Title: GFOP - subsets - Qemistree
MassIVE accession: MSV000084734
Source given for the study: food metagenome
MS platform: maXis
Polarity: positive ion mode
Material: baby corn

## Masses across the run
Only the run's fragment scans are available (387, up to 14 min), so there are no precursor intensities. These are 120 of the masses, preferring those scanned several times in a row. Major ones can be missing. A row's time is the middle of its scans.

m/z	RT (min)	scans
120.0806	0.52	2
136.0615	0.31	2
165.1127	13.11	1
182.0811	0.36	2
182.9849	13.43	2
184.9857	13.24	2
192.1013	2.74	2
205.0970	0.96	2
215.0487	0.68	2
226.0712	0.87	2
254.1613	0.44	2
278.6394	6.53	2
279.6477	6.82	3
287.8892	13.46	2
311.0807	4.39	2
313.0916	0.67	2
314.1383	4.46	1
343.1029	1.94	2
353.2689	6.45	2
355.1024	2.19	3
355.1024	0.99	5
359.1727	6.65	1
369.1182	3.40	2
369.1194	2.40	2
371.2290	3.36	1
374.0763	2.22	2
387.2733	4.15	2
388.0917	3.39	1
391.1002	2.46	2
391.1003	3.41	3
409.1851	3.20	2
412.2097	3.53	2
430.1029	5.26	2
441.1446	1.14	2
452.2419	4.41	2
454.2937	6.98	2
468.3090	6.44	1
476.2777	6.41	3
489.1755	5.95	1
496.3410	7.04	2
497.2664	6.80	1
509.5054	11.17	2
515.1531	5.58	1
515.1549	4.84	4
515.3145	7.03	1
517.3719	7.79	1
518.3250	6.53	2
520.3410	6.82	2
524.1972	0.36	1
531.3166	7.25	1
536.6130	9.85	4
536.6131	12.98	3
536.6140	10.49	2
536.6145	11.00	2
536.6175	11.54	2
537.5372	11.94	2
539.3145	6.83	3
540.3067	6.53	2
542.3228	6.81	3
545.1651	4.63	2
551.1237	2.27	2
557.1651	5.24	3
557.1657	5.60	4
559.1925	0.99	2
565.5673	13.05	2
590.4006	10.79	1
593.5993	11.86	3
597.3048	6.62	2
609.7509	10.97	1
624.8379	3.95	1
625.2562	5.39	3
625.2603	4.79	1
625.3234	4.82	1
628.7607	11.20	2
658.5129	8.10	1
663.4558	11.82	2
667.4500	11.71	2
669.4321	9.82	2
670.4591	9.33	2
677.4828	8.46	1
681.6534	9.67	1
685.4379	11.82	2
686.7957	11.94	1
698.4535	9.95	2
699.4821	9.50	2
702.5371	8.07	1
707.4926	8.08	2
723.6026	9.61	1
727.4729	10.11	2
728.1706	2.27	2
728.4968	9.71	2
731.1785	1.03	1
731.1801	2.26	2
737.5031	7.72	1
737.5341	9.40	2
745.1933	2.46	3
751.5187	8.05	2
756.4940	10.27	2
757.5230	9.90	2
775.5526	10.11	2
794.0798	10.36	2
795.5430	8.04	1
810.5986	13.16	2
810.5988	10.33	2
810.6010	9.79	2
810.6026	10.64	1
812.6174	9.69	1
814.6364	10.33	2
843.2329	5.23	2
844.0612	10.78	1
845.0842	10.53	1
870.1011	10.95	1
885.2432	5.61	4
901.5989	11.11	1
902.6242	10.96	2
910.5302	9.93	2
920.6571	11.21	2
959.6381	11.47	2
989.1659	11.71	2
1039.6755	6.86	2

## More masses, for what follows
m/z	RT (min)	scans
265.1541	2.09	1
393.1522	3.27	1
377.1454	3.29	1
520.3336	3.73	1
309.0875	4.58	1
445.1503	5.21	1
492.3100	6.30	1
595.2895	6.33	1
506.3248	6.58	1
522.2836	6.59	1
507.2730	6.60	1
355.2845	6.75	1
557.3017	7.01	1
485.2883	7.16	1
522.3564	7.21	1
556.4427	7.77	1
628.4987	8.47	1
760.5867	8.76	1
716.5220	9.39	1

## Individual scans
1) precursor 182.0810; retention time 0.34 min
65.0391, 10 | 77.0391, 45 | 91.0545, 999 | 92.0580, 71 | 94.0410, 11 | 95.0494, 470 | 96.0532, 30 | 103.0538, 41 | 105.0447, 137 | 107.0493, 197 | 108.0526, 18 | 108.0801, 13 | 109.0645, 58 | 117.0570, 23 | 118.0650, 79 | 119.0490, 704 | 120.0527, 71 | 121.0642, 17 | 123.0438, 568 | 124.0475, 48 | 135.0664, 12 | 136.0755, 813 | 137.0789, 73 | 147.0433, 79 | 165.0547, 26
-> [M+H]+ of Tyrosine (C9H11NO3); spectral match. OC(=O)C(N)Cc1ccc(O)cc1. Belongs to Organic acids and derivatives / Carboxylic acids and derivatives.
Peak formulas, by exact mass:
  m/z 65.0391 C5H5+
  m/z 77.0391 C6H5+ phenyl
  m/z 91.0545 C7H7+ benzyl/tropylium
  m/z 95.0494 C6H7O+ (C3H5NO2 lost)
  m/z 103.0538 C8H7+ (CH5NO3 lost)
  m/z 107.0493 C7H7O+ hydroxybenzyl
  m/z 109.0645 C7H9O+ (C2H3NO2 lost)
  m/z 118.0650 C8H8N+ (CH2O2 + H2O lost)
  m/z 119.0490 C8H7O+ (CH5NO2 lost)
  m/z 121.0642 C8H9O+ (CH3NO2 lost)
  m/z 123.0438 C7H7O2+ (C2H5NO lost)
  m/z 136.0755 C8H10NO+ tyrosine immonium
  m/z 147.0433 C9H7O2+ (H2O + NH3 lost)
  m/z 165.0547 C9H9O3+ (NH3 lost)

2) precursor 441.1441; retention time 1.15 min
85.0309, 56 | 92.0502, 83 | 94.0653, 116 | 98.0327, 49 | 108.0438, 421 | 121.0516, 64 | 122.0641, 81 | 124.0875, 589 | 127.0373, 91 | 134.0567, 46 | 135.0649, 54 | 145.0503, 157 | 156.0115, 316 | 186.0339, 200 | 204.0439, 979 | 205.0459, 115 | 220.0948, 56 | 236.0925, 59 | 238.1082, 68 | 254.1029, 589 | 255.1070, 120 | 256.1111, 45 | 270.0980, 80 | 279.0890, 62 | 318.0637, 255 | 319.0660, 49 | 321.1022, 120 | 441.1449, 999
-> [M+H]+ of C18H24N4O7S, probably Cc1cc(C)nc(NS(=O)(=O)c2ccc(NC3OC(CO)C(O)C(O)C3O)cc2)n1. Estimated probability 0.76. Class: Benzene and substituted derivatives.
Structure candidates for C18H24N4O7S [M+H]+, most likely first:
  0.76 Cc1cc(C)nc(NS(=O)(=O)c2ccc(NC3OC(CO)C(O)C(O)C3O)cc2)n1
  0.24 not listed
Peak formulas, by exact mass:
  m/z 92.0502 C6H6N+
  m/z 94.0653 C6H8N+
  m/z 108.0438 C6H6NO+
  m/z 121.0516 C5H5N4+
  m/z 122.0641 C4H12NOS+
  m/z 124.0875 C6H10N3+
  m/z 134.0567 C3H8N3O3+
  m/z 135.0649 C5H11O4+
  m/z 156.0115 C6H6NO2S+
  m/z 236.0925 C12H14NO4+
  m/z 238.1082 C12H16NO4+
  m/z 254.1029 C12H16NO5+
  m/z 270.0980 C12H16NO6+
  m/z 318.0637 C12H16NO7S+
  m/z 321.1022 C14H17N4O3S+
  m/z 441.1449 precursor

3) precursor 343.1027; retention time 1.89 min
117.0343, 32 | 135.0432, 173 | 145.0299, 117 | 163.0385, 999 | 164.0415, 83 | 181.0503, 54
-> [M+H]+ of C15H18O9; a weak lead is Caffeic acid hexoside, O=C(C=Cc1ccc(O)c(O)c1)OC1OC(CO)C(O)C(O)C1O or something close to it. Estimated probability 0.60. Class: Cinnamic acids and derivatives.
Peak formulas, by exact mass:
  m/z 135.0432 C8H7O2+
  m/z 163.0385 C9H7O3+
  m/z 181.0503 C9H9O4+

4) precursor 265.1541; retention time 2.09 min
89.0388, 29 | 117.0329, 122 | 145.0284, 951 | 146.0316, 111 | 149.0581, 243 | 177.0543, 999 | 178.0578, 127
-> Neutral formula C14H20N2O3 ([M+H]+); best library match Feruloylputrescine, SMILES COc1cc(C=CC(=O)NCCCCN)ccc1O. (Cinnamic acids and derivatives).
Peak formulas, by exact mass:
  m/z 89.0388 C7H5+
  m/z 117.0329 C8H5O+
  m/z 145.0284 C9H5O2+
  m/z 177.0543 C10H9O3+ feruloyl acylium

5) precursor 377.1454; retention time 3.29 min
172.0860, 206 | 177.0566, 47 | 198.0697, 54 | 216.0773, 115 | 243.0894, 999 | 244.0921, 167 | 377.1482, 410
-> Riboflavin, Cc1cc2nc3c(=O)[nH]c(=O)nc-3n(CC(O)C(O)C(O)CO)c2cc1C; C17H20N4O6, [M+H]+. No standard was run. Estimated probability 0.95. Class: Pteridines and derivatives.
Structure candidates for C17H20N4O6 [M+H]+, most likely first:
  0.95 Riboflavin, Cc1cc2nc3c(=O)[nH]c(=O)nc-3n(CC(O)C(O)C(O)CO)c2cc1C
  0.05 not listed
Peak formulas, by exact mass:
  m/z 172.0860 C10H10N3+
  m/z 216.0773 C11H10N3O2+
  m/z 243.0894 C14H13NO3+•
  m/z 377.1482 precursor

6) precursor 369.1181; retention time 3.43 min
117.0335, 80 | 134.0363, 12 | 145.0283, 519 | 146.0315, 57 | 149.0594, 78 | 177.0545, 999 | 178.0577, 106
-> Neutral formula C17H20O9 ([M+H]+); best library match 4-Feruloylquinic acid, SMILES COc1cc(C=CC(=O)OC2C(O)CC(O)(C(=O)O)CC2O)ccc1O. Could also be 3-O-Feruloylquinic acid (COc1cc(C=CC(=O)OC2CC(O)(C(=O)O)CC(O)C2O)ccc1O). (Organooxygen compounds).
Peak formulas, by exact mass:
  m/z 117.0335 C8H5O+
  m/z 145.0283 C9H5O2+
  m/z 149.0594 C9H9O2+
  m/z 177.0545 C10H9O3+

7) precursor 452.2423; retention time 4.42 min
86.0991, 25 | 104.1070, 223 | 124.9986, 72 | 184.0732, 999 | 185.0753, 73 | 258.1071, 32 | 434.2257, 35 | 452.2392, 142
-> A weak lead: LPC 12:2;O, C20H38NO8P, [M+H]+. Estimated probability 0.80.
Peak formulas, by exact mass:
  m/z 104.1070 C5H14NO+
  m/z 184.0732 C5H15NO4P+
  m/z 452.2392 precursor

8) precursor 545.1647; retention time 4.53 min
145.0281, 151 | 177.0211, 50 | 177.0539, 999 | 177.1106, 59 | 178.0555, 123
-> Likely 4,5-Diferuloylquinic acid, COc1cc(C=CC(=O)OC2CC(O)(C(=O)O)CC(O)C2OC(=O)C=Cc2ccc(O)c(OC)c2)ccc1O or a close isomer (C27H28O12, [M+H]+). Estimated probability 0.82. Class: Organooxygen compounds.
Peak formulas, by exact mass:
  m/z 145.0281 C9H5O2+
  m/z 177.0539 C10H9O3+

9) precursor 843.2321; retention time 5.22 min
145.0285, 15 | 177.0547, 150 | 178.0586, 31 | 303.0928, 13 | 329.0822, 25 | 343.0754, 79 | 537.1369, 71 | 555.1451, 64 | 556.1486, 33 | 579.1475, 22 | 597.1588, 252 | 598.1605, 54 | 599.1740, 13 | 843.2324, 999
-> [M+Na]+ of C38H44O20; a weak lead is COc1cc(C=CC(=O)OCC2OC(COC(C)=O)(OC3OC(COC(C)=O)C(O)C(O)C3OC(C)=O)C(OC(=O)C=Cc3ccc(O)c(OC)c3)C2O)ccc1O or something close to it. Estimated probability 0.52. Class: Carboxylic acids and derivatives.
Peak formulas, by exact mass:
  m/z 145.0285 C9H5O2+
  m/z 177.0547 C10H9O3+
  m/z 303.0928 C9H19O11+
  m/z 555.1451 C26H28NaO12+
  m/z 843.2324 precursor

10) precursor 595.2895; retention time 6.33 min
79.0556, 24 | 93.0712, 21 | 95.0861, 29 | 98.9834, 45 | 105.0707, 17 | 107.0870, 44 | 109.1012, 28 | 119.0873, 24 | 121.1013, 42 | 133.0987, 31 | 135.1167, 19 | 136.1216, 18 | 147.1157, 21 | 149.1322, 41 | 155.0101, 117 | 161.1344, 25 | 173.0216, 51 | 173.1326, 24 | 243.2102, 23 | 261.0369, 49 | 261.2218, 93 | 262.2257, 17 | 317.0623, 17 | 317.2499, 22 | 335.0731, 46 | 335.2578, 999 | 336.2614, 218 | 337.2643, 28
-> Probably LPI 18:3, C27H47O12P, as [M+H]+. Estimated probability 0.78.
Peak formulas, by exact mass:
  m/z 98.9834 H4O4P+
  m/z 121.1013 C9H13+
  m/z 149.1322 C11H17+
  m/z 155.0101 C3H8O5P+
  m/z 173.0216 C3H10O6P+
  m/z 261.0369 C6H14O9P+
  m/z 261.2218 C18H29O+
  m/z 335.0731 C9H20O11P+
  m/z 335.2578 C21H35O3+

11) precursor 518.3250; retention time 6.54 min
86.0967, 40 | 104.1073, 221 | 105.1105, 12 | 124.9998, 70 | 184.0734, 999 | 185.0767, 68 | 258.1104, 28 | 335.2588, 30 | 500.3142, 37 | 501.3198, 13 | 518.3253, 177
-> Level 3: LPC 18:3 | C26H48NO7P | [M+H]+.
Peak formulas, by exact mass:
  m/z 86.0967 C5H12N+
  m/z 104.1073 C5H14NO+
  m/z 124.9998 C2H6O4P+
  m/z 184.0734 C5H15NO4P+
  m/z 518.3253 precursor

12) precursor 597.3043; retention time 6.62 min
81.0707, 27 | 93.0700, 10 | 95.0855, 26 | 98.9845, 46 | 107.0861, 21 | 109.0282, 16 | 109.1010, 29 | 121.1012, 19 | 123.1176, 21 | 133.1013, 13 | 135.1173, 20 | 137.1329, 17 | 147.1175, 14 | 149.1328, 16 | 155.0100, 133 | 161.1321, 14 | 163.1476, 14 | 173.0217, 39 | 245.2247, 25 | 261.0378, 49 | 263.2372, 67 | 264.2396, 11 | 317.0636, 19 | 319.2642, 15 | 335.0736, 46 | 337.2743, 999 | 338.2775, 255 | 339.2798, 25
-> A weak lead: LPI 18:2, C27H49O12P, [M+H]+. Estimated probability 0.67.
Peak formulas, by exact mass:
  m/z 98.9845 H4O4P+
  m/z 155.0100 C3H8O5P+
  m/z 263.2372 C18H31O+
  m/z 335.0736 C9H20O11P+
  m/z 337.2743 C21H37O3+

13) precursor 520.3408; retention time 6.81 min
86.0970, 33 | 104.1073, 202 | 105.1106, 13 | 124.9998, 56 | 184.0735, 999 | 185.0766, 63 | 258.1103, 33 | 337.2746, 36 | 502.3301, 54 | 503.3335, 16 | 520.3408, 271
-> Lipid: LPC 18:2 (C26H50NO7P, [M+H]+). Double-bond position and branching are not determined.
Peak formulas, by exact mass:
  m/z 104.1073 C5H14NO+
  m/z 124.9998 C2H6O4P+
  m/z 184.0735 C5H15NO4P+
  m/z 502.3301 C26H49NO6P+ (H2O lost)
  m/z 520.3408 precursor

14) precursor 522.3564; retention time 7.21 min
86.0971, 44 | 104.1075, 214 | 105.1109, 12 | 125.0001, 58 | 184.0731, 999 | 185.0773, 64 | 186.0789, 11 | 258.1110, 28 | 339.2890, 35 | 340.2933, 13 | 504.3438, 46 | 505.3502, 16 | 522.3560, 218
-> Level 3: LPC 18:1 | C26H52NO7P | [M+H]+.
Peak formulas, by exact mass:
  m/z 86.0971 C5H12N+
  m/z 104.1075 C5H14NO+
  m/z 125.0001 C2H6O4P+
  m/z 184.0731 C5H15NO4P+
  m/z 504.3438 C26H51NO6P+ (H2O lost)
  m/z 522.3560 precursor

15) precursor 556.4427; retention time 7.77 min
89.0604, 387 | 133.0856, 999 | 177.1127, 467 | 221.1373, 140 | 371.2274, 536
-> Likely Octaethylene glycol monododecyl ether, CCCCCCCCCCCCOCCOCCOCCOCCOCCOCCOCCOCCO or a close isomer (C28H58O9, [M+NH4]+). Estimated probability 0.75. Class: Organooxygen compounds.
Peak formulas, by exact mass:
  m/z 89.0604 C4H9O2+
  m/z 133.0856 C6H13O3+
  m/z 177.1127 C8H17O4+
  m/z 221.1373 C10H21O5+
  m/z 371.2274 C16H35O9+

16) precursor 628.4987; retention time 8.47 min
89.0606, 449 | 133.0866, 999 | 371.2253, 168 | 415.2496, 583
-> [M+NH4]+ of C32H66O10; a weak lead is CCCCCCCCCCCCCCOCCOCCOCCOCCOCCOCCOCCOCCOCCO or something close to it. Estimated probability 0.51.
Structure candidates for C32H66O10 [M+NH4]+, most likely first:
  0.40 CCCCCCCCCCCCCCOCCOCCOCCOCCOCCOCCOCCOCCOCCO
  0.60 not listed
Peak formulas, by exact mass:
  m/z 89.0606 C4H9O2+
  m/z 133.0866 C6H13O3+
  m/z 371.2253 C16H35O9+

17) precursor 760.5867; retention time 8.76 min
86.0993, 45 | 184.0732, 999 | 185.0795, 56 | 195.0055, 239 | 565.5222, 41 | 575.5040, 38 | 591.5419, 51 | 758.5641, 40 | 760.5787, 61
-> PC 34:1, C42H82NO8P, [M+H]+; phosphatidylcholine by its class-specific fragments.
Peak formulas, by exact mass:
  m/z 184.0732 C5H15NO4P+
  m/z 195.0055 C5H8O6P+
  m/z 760.5787 precursor

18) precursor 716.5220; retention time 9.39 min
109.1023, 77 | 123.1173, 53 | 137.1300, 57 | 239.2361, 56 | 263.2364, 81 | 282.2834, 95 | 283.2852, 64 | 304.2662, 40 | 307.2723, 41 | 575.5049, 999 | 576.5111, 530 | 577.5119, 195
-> phosphatidylethanolamine; PE 34:2; C39H74NO8P; [M+H]+. Sum composition; the individual chains are not resolved.
Peak formulas, by exact mass:
  m/z 123.1173 C9H15+
  m/z 239.2361 C16H31O+
  m/z 263.2364 C18H31O+
  m/z 575.5049 C37H67O4+
  m/z 576.5111 C33H71NO4P+

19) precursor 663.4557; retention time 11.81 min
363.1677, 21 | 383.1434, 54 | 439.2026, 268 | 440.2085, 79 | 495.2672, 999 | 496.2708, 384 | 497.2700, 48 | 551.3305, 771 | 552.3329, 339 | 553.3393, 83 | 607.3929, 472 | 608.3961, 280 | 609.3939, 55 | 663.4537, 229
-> Putatively Tris(2,4-di-tert-butylphenyl)phosphate (C42H63O4P, [M+H]+): CC(C)(C)c1ccc(OP(=O)(Oc2ccc(C(C)(C)C)cc2C(C)(C)C)Oc2ccc(C(C)(C)C)cc2C(C)(C)C)c(C(C)(C)C)c1. Class: Organic phosphoric acids and derivatives.
Peak formulas, by exact mass:
  m/z 439.2026 C26H32O4P+
  m/z 495.2672 C30H40O4P+
  m/z 551.3305 C34H48O4P+
  m/z 607.3929 C38H56O4P+ (C4H8 lost)
  m/z 608.3961 C38H57O4P+•
  m/z 663.4537 precursor

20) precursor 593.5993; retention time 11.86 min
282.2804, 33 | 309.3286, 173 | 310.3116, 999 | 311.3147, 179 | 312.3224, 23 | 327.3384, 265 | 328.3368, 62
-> Likely CCCCCCCCCCCCCCCCCC(=O)NCCNC(=O)CCCCCCCCCCCCCCCCC or a close isomer (C38H76N2O2, [M+H]+). Estimated probability 0.75. Class: Fatty Acyls.
Peak formulas, by exact mass:
  m/z 310.3116 C20H40NO+
  m/z 327.3384 C20H43N2O+

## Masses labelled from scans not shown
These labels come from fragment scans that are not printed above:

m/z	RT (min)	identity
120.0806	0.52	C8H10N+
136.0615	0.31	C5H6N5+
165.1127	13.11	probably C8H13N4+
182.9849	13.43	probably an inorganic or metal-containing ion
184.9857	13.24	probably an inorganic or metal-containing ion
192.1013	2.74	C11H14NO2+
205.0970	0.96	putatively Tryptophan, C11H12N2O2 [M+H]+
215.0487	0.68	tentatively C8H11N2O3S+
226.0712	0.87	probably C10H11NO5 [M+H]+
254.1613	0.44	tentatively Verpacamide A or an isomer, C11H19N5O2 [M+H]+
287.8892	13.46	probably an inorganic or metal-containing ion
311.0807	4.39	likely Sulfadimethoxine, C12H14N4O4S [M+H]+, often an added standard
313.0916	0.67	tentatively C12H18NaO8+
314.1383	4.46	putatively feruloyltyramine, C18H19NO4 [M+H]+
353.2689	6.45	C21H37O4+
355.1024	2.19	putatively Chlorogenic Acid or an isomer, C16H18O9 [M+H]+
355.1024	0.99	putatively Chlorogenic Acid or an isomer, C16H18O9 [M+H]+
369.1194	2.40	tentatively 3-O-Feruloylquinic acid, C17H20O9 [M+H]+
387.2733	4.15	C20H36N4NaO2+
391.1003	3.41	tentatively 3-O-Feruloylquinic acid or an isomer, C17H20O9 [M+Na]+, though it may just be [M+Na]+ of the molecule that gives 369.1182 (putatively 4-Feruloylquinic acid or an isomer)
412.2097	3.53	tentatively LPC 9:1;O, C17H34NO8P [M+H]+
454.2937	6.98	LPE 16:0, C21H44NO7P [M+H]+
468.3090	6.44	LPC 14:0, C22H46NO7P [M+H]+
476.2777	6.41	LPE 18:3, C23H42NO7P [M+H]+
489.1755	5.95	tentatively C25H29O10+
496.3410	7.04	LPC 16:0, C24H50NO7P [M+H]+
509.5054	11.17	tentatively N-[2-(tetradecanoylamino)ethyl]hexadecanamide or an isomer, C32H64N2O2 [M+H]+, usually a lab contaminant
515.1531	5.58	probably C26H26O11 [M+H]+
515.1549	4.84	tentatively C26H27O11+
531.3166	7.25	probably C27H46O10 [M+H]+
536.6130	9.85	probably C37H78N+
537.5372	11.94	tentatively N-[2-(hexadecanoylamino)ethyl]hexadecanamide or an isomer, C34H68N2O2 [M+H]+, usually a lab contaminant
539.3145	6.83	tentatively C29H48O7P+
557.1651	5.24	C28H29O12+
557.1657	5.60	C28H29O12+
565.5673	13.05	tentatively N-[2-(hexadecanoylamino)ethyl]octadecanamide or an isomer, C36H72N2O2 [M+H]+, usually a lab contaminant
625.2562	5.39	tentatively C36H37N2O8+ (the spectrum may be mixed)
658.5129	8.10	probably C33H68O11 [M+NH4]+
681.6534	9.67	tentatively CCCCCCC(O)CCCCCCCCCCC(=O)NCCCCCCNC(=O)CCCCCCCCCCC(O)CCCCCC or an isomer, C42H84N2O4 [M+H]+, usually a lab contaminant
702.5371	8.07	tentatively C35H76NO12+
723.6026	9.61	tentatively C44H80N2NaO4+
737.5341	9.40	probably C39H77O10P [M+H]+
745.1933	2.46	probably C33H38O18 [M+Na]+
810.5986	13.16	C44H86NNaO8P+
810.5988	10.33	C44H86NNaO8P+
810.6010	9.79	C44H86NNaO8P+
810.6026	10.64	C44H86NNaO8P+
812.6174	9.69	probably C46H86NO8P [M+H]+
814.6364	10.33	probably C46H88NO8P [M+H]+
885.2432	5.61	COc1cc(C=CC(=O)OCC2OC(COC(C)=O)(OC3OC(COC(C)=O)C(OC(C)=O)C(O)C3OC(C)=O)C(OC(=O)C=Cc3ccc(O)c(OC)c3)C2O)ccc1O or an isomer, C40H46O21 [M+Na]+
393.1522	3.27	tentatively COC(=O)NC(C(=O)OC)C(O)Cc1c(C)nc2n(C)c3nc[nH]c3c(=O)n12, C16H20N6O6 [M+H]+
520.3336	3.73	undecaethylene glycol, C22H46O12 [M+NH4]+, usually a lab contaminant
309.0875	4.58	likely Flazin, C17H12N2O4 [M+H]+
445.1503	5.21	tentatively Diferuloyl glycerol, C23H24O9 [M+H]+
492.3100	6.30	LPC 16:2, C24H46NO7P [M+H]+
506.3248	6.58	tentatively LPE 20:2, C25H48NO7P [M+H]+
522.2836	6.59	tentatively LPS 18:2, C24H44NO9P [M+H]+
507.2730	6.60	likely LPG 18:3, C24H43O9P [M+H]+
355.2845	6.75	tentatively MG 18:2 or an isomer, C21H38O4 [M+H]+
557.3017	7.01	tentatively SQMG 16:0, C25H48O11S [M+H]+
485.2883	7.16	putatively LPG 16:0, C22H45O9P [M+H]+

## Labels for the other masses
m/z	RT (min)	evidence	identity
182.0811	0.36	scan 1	putatively Tyrosine, C9H11NO3 [M+H]+
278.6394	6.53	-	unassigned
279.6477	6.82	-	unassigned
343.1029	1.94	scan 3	tentatively Caffeic acid hexoside or an isomer, C15H18O9 [M+H]+
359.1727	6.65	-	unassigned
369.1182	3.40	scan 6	putatively 4-Feruloylquinic acid or an isomer, C17H20O9 [M+H]+
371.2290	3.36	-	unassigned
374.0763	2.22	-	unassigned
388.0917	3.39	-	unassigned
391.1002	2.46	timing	probably [M+Na]+ of the molecule that gives 369.1194 (tentatively 3-O-Feruloylquinic acid)
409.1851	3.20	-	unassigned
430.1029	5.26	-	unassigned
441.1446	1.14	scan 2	likely Cc1cc(C)nc(NS(=O)(=O)c2ccc(NC3OC(CO)C(O)C(O)C3O)cc2)n1, C18H24N4O7S [M+H]+
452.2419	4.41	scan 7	tentatively LPC 12:2;O, C20H38NO8P [M+H]+
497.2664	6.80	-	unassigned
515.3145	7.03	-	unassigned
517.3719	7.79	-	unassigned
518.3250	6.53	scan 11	LPC 18:3, C26H48NO7P [M+H]+
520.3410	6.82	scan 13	LPC 18:2, C26H50NO7P [M+H]+
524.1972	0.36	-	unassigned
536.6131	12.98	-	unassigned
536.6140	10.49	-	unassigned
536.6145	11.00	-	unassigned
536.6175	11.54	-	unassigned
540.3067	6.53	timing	probably [M+Na]+ of the molecule that gives 518.3250 (LPC 18:3)
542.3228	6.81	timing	probably [M+Na]+ of the molecule that gives 520.3410 (LPC 18:2)
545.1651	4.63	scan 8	likely 4,5-Diferuloylquinic acid or an isomer, C27H28O12 [M+H]+
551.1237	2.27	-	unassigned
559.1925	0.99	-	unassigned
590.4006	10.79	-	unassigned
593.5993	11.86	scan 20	likely CCCCCCCCCCCCCCCCCC(=O)NCCNC(=O)CCCCCCCCCCCCCCCCC or an isomer, C38H76N2O2 [M+H]+, usually a lab contaminant
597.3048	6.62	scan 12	tentatively LPI 18:2, C27H49O12P [M+H]+
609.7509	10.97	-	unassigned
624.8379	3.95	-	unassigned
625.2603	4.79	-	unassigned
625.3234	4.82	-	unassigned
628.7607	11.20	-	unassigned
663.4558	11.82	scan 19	putatively Tris(2,4-di-tert-butylphenyl)phosphate, C42H63O4P [M+H]+, usually a lab contaminant
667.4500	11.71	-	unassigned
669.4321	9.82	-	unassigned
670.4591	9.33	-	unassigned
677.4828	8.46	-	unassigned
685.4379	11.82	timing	probably [M+Na]+ of the molecule that gives 663.4558 (putatively Tris(2,4-di-tert-butylphenyl)phosphate), usually a lab contaminant
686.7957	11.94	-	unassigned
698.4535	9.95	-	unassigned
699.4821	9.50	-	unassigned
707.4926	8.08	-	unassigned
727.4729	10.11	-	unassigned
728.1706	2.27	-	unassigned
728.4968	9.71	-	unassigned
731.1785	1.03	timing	probably [2M+Na]+ of the molecule that gives 355.1024 (putatively Chlorogenic Acid or an isomer)
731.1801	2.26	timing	probably [2M+Na]+ of the molecule that gives 355.1024 (putatively Chlorogenic Acid or an isomer)
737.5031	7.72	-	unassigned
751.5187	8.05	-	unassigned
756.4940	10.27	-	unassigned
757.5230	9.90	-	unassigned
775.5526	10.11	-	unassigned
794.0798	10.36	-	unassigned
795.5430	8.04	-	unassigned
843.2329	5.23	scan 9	tentatively COc1cc(C=CC(=O)OCC2OC(COC(C)=O)(OC3OC(COC(C)=O)C(O)C(O)C3OC(C)=O)C(OC(=O)C=Cc3ccc(O)c(OC)c3)C2O)ccc1O or an isomer, C38H44O20 [M+Na]+
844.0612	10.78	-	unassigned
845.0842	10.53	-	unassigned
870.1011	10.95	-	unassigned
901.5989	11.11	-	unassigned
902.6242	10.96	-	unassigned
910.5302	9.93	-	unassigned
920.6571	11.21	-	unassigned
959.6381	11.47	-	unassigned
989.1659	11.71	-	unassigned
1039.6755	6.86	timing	probably [2M+H]+ of the molecule that gives 520.3410 (LPC 18:2)
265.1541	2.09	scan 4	putatively Feruloylputrescine, C14H20N2O3 [M+H]+
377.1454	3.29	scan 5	Riboflavin, C17H20N4O6 [M+H]+
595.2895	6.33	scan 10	likely LPI 18:3, C27H47O12P [M+H]+
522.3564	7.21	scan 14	LPC 18:1, C26H52NO7P [M+H]+
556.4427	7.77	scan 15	likely Octaethylene glycol monododecyl ether or an isomer, C28H58O9 [M+NH4]+, usually a lab contaminant
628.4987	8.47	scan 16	tentatively CCCCCCCCCCCCCCOCCOCCOCCOCCOCCOCCOCCOCCOCCO or an isomer, C32H66O10 [M+NH4]+, usually a lab contaminant
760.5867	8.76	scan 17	PC 34:1, C42H82NO8P [M+H]+
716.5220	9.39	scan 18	PE 34:2, C39H74NO8P [M+H]+

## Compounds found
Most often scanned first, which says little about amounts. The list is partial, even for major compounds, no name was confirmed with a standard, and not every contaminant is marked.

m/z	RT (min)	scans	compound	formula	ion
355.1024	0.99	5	putatively Chlorogenic Acid or an isomer	C16H18O9	[M+H]+
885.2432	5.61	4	COc1cc(C=CC(=O)OCC2OC(COC(C)=O)(OC3OC(COC(C)=O)C(OC(C)=O)C(O)C3OC(C)=O)C(OC(=O)C=Cc3ccc(O)c(OC)c3)C2O)ccc1O or an isomer	C40H46O21	[M+Na]+
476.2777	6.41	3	LPE 18:3	C23H42NO7P	[M+H]+
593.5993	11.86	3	likely CCCCCCCCCCCCCCCCCC(=O)NCCNC(=O)CCCCCCCCCCCCCCCCC or an isomer, usually a lab contaminant	C38H76N2O2	[M+H]+
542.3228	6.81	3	LPC 18:2	C26H50NO7P	probably [M+Na]+
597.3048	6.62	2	tentatively LPI 18:2	C27H49O12P	[M+H]+
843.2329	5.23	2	tentatively COc1cc(C=CC(=O)OCC2OC(COC(C)=O)(OC3OC(COC(C)=O)C(O)C(O)C3OC(C)=O)C(OC(=O)C=Cc3ccc(O)c(OC)c3)C2O)ccc1O or an isomer	C38H44O20	[M+Na]+
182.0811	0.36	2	putatively Tyrosine	C9H11NO3	[M+H]+
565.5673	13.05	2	tentatively N-[2-(hexadecanoylamino)ethyl]octadecanamide or an isomer, usually a lab contaminant	C36H72N2O2	[M+H]+
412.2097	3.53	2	tentatively LPC 9:1;O	C17H34NO8P	[M+H]+
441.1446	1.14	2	likely Cc1cc(C)nc(NS(=O)(=O)c2ccc(NC3OC(CO)C(O)C(O)C3O)cc2)n1	C18H24N4O7S	[M+H]+
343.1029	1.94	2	tentatively Caffeic acid hexoside or an isomer	C15H18O9	[M+H]+
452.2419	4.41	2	tentatively LPC 12:2;O	C20H38NO8P	[M+H]+
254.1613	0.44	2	tentatively Verpacamide A or an isomer	C11H19N5O2	[M+H]+
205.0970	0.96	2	putatively Tryptophan	C11H12N2O2	[M+H]+
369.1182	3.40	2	putatively 4-Feruloylquinic acid or an isomer	C17H20O9	[M+H]+
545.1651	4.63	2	likely 4,5-Diferuloylquinic acid or an isomer	C27H28O12	[M+H]+
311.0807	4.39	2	likely Sulfadimethoxine, often an added standard	C12H14N4O4S	[M+H]+
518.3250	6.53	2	LPC 18:3	C26H48NO7P	[M+H]+
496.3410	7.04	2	LPC 16:0	C24H50NO7P	[M+H]+
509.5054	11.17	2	tentatively N-[2-(tetradecanoylamino)ethyl]hexadecanamide or an isomer, usually a lab contaminant	C32H64N2O2	[M+H]+
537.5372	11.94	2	tentatively N-[2-(hexadecanoylamino)ethyl]hexadecanamide or an isomer, usually a lab contaminant	C34H68N2O2	[M+H]+
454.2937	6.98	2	LPE 16:0	C21H44NO7P	[M+H]+
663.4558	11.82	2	putatively Tris(2,4-di-tert-butylphenyl)phosphate, usually a lab contaminant	C42H63O4P	[M+H]+
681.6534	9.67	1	tentatively CCCCCCC(O)CCCCCCCCCCC(=O)NCCCCCCNC(=O)CCCCCCCCCCC(O)CCCCCC or an isomer, usually a lab contaminant	C42H84N2O4	[M+H]+
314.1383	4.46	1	putatively feruloyltyramine	C18H19NO4	[M+H]+
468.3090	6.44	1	LPC 14:0	C22H46NO7P	[M+H]+
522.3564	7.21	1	LPC 18:1	C26H52NO7P	[M+H]+
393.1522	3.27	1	tentatively COC(=O)NC(C(=O)OC)C(O)Cc1c(C)nc2n(C)c3nc[nH]c3c(=O)n12	C16H20N6O6	[M+H]+
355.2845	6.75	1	tentatively MG 18:2 or an isomer	C21H38O4	[M+H]+
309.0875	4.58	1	likely Flazin	C17H12N2O4	[M+H]+
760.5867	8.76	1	PC 34:1	C42H82NO8P	[M+H]+
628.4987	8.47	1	tentatively CCCCCCCCCCCCCCOCCOCCOCCOCCOCCOCCOCCOCCOCCO or an isomer, usually a lab contaminant	C32H66O10	[M+NH4]+
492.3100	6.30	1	LPC 16:2	C24H46NO7P	[M+H]+
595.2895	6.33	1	likely LPI 18:3	C27H47O12P	[M+H]+
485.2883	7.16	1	putatively LPG 16:0	C22H45O9P	[M+H]+
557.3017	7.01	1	tentatively SQMG 16:0	C25H48O11S	[M+H]+
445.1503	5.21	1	tentatively Diferuloyl glycerol	C23H24O9	[M+H]+
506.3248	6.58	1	tentatively LPE 20:2	C25H48NO7P	[M+H]+
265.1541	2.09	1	putatively Feruloylputrescine	C14H20N2O3	[M+H]+
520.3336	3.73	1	undecaethylene glycol, usually a lab contaminant	C22H46O12	[M+NH4]+
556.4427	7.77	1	likely Octaethylene glycol monododecyl ether or an isomer, usually a lab contaminant	C28H58O9	[M+NH4]+
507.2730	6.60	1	likely LPG 18:3	C24H43O9P	[M+H]+
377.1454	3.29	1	Riboflavin	C17H20N4O6	[M+H]+
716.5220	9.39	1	PE 34:2	C39H74NO8P	[M+H]+
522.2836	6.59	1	tentatively LPS 18:2	C24H44NO9P	[M+H]+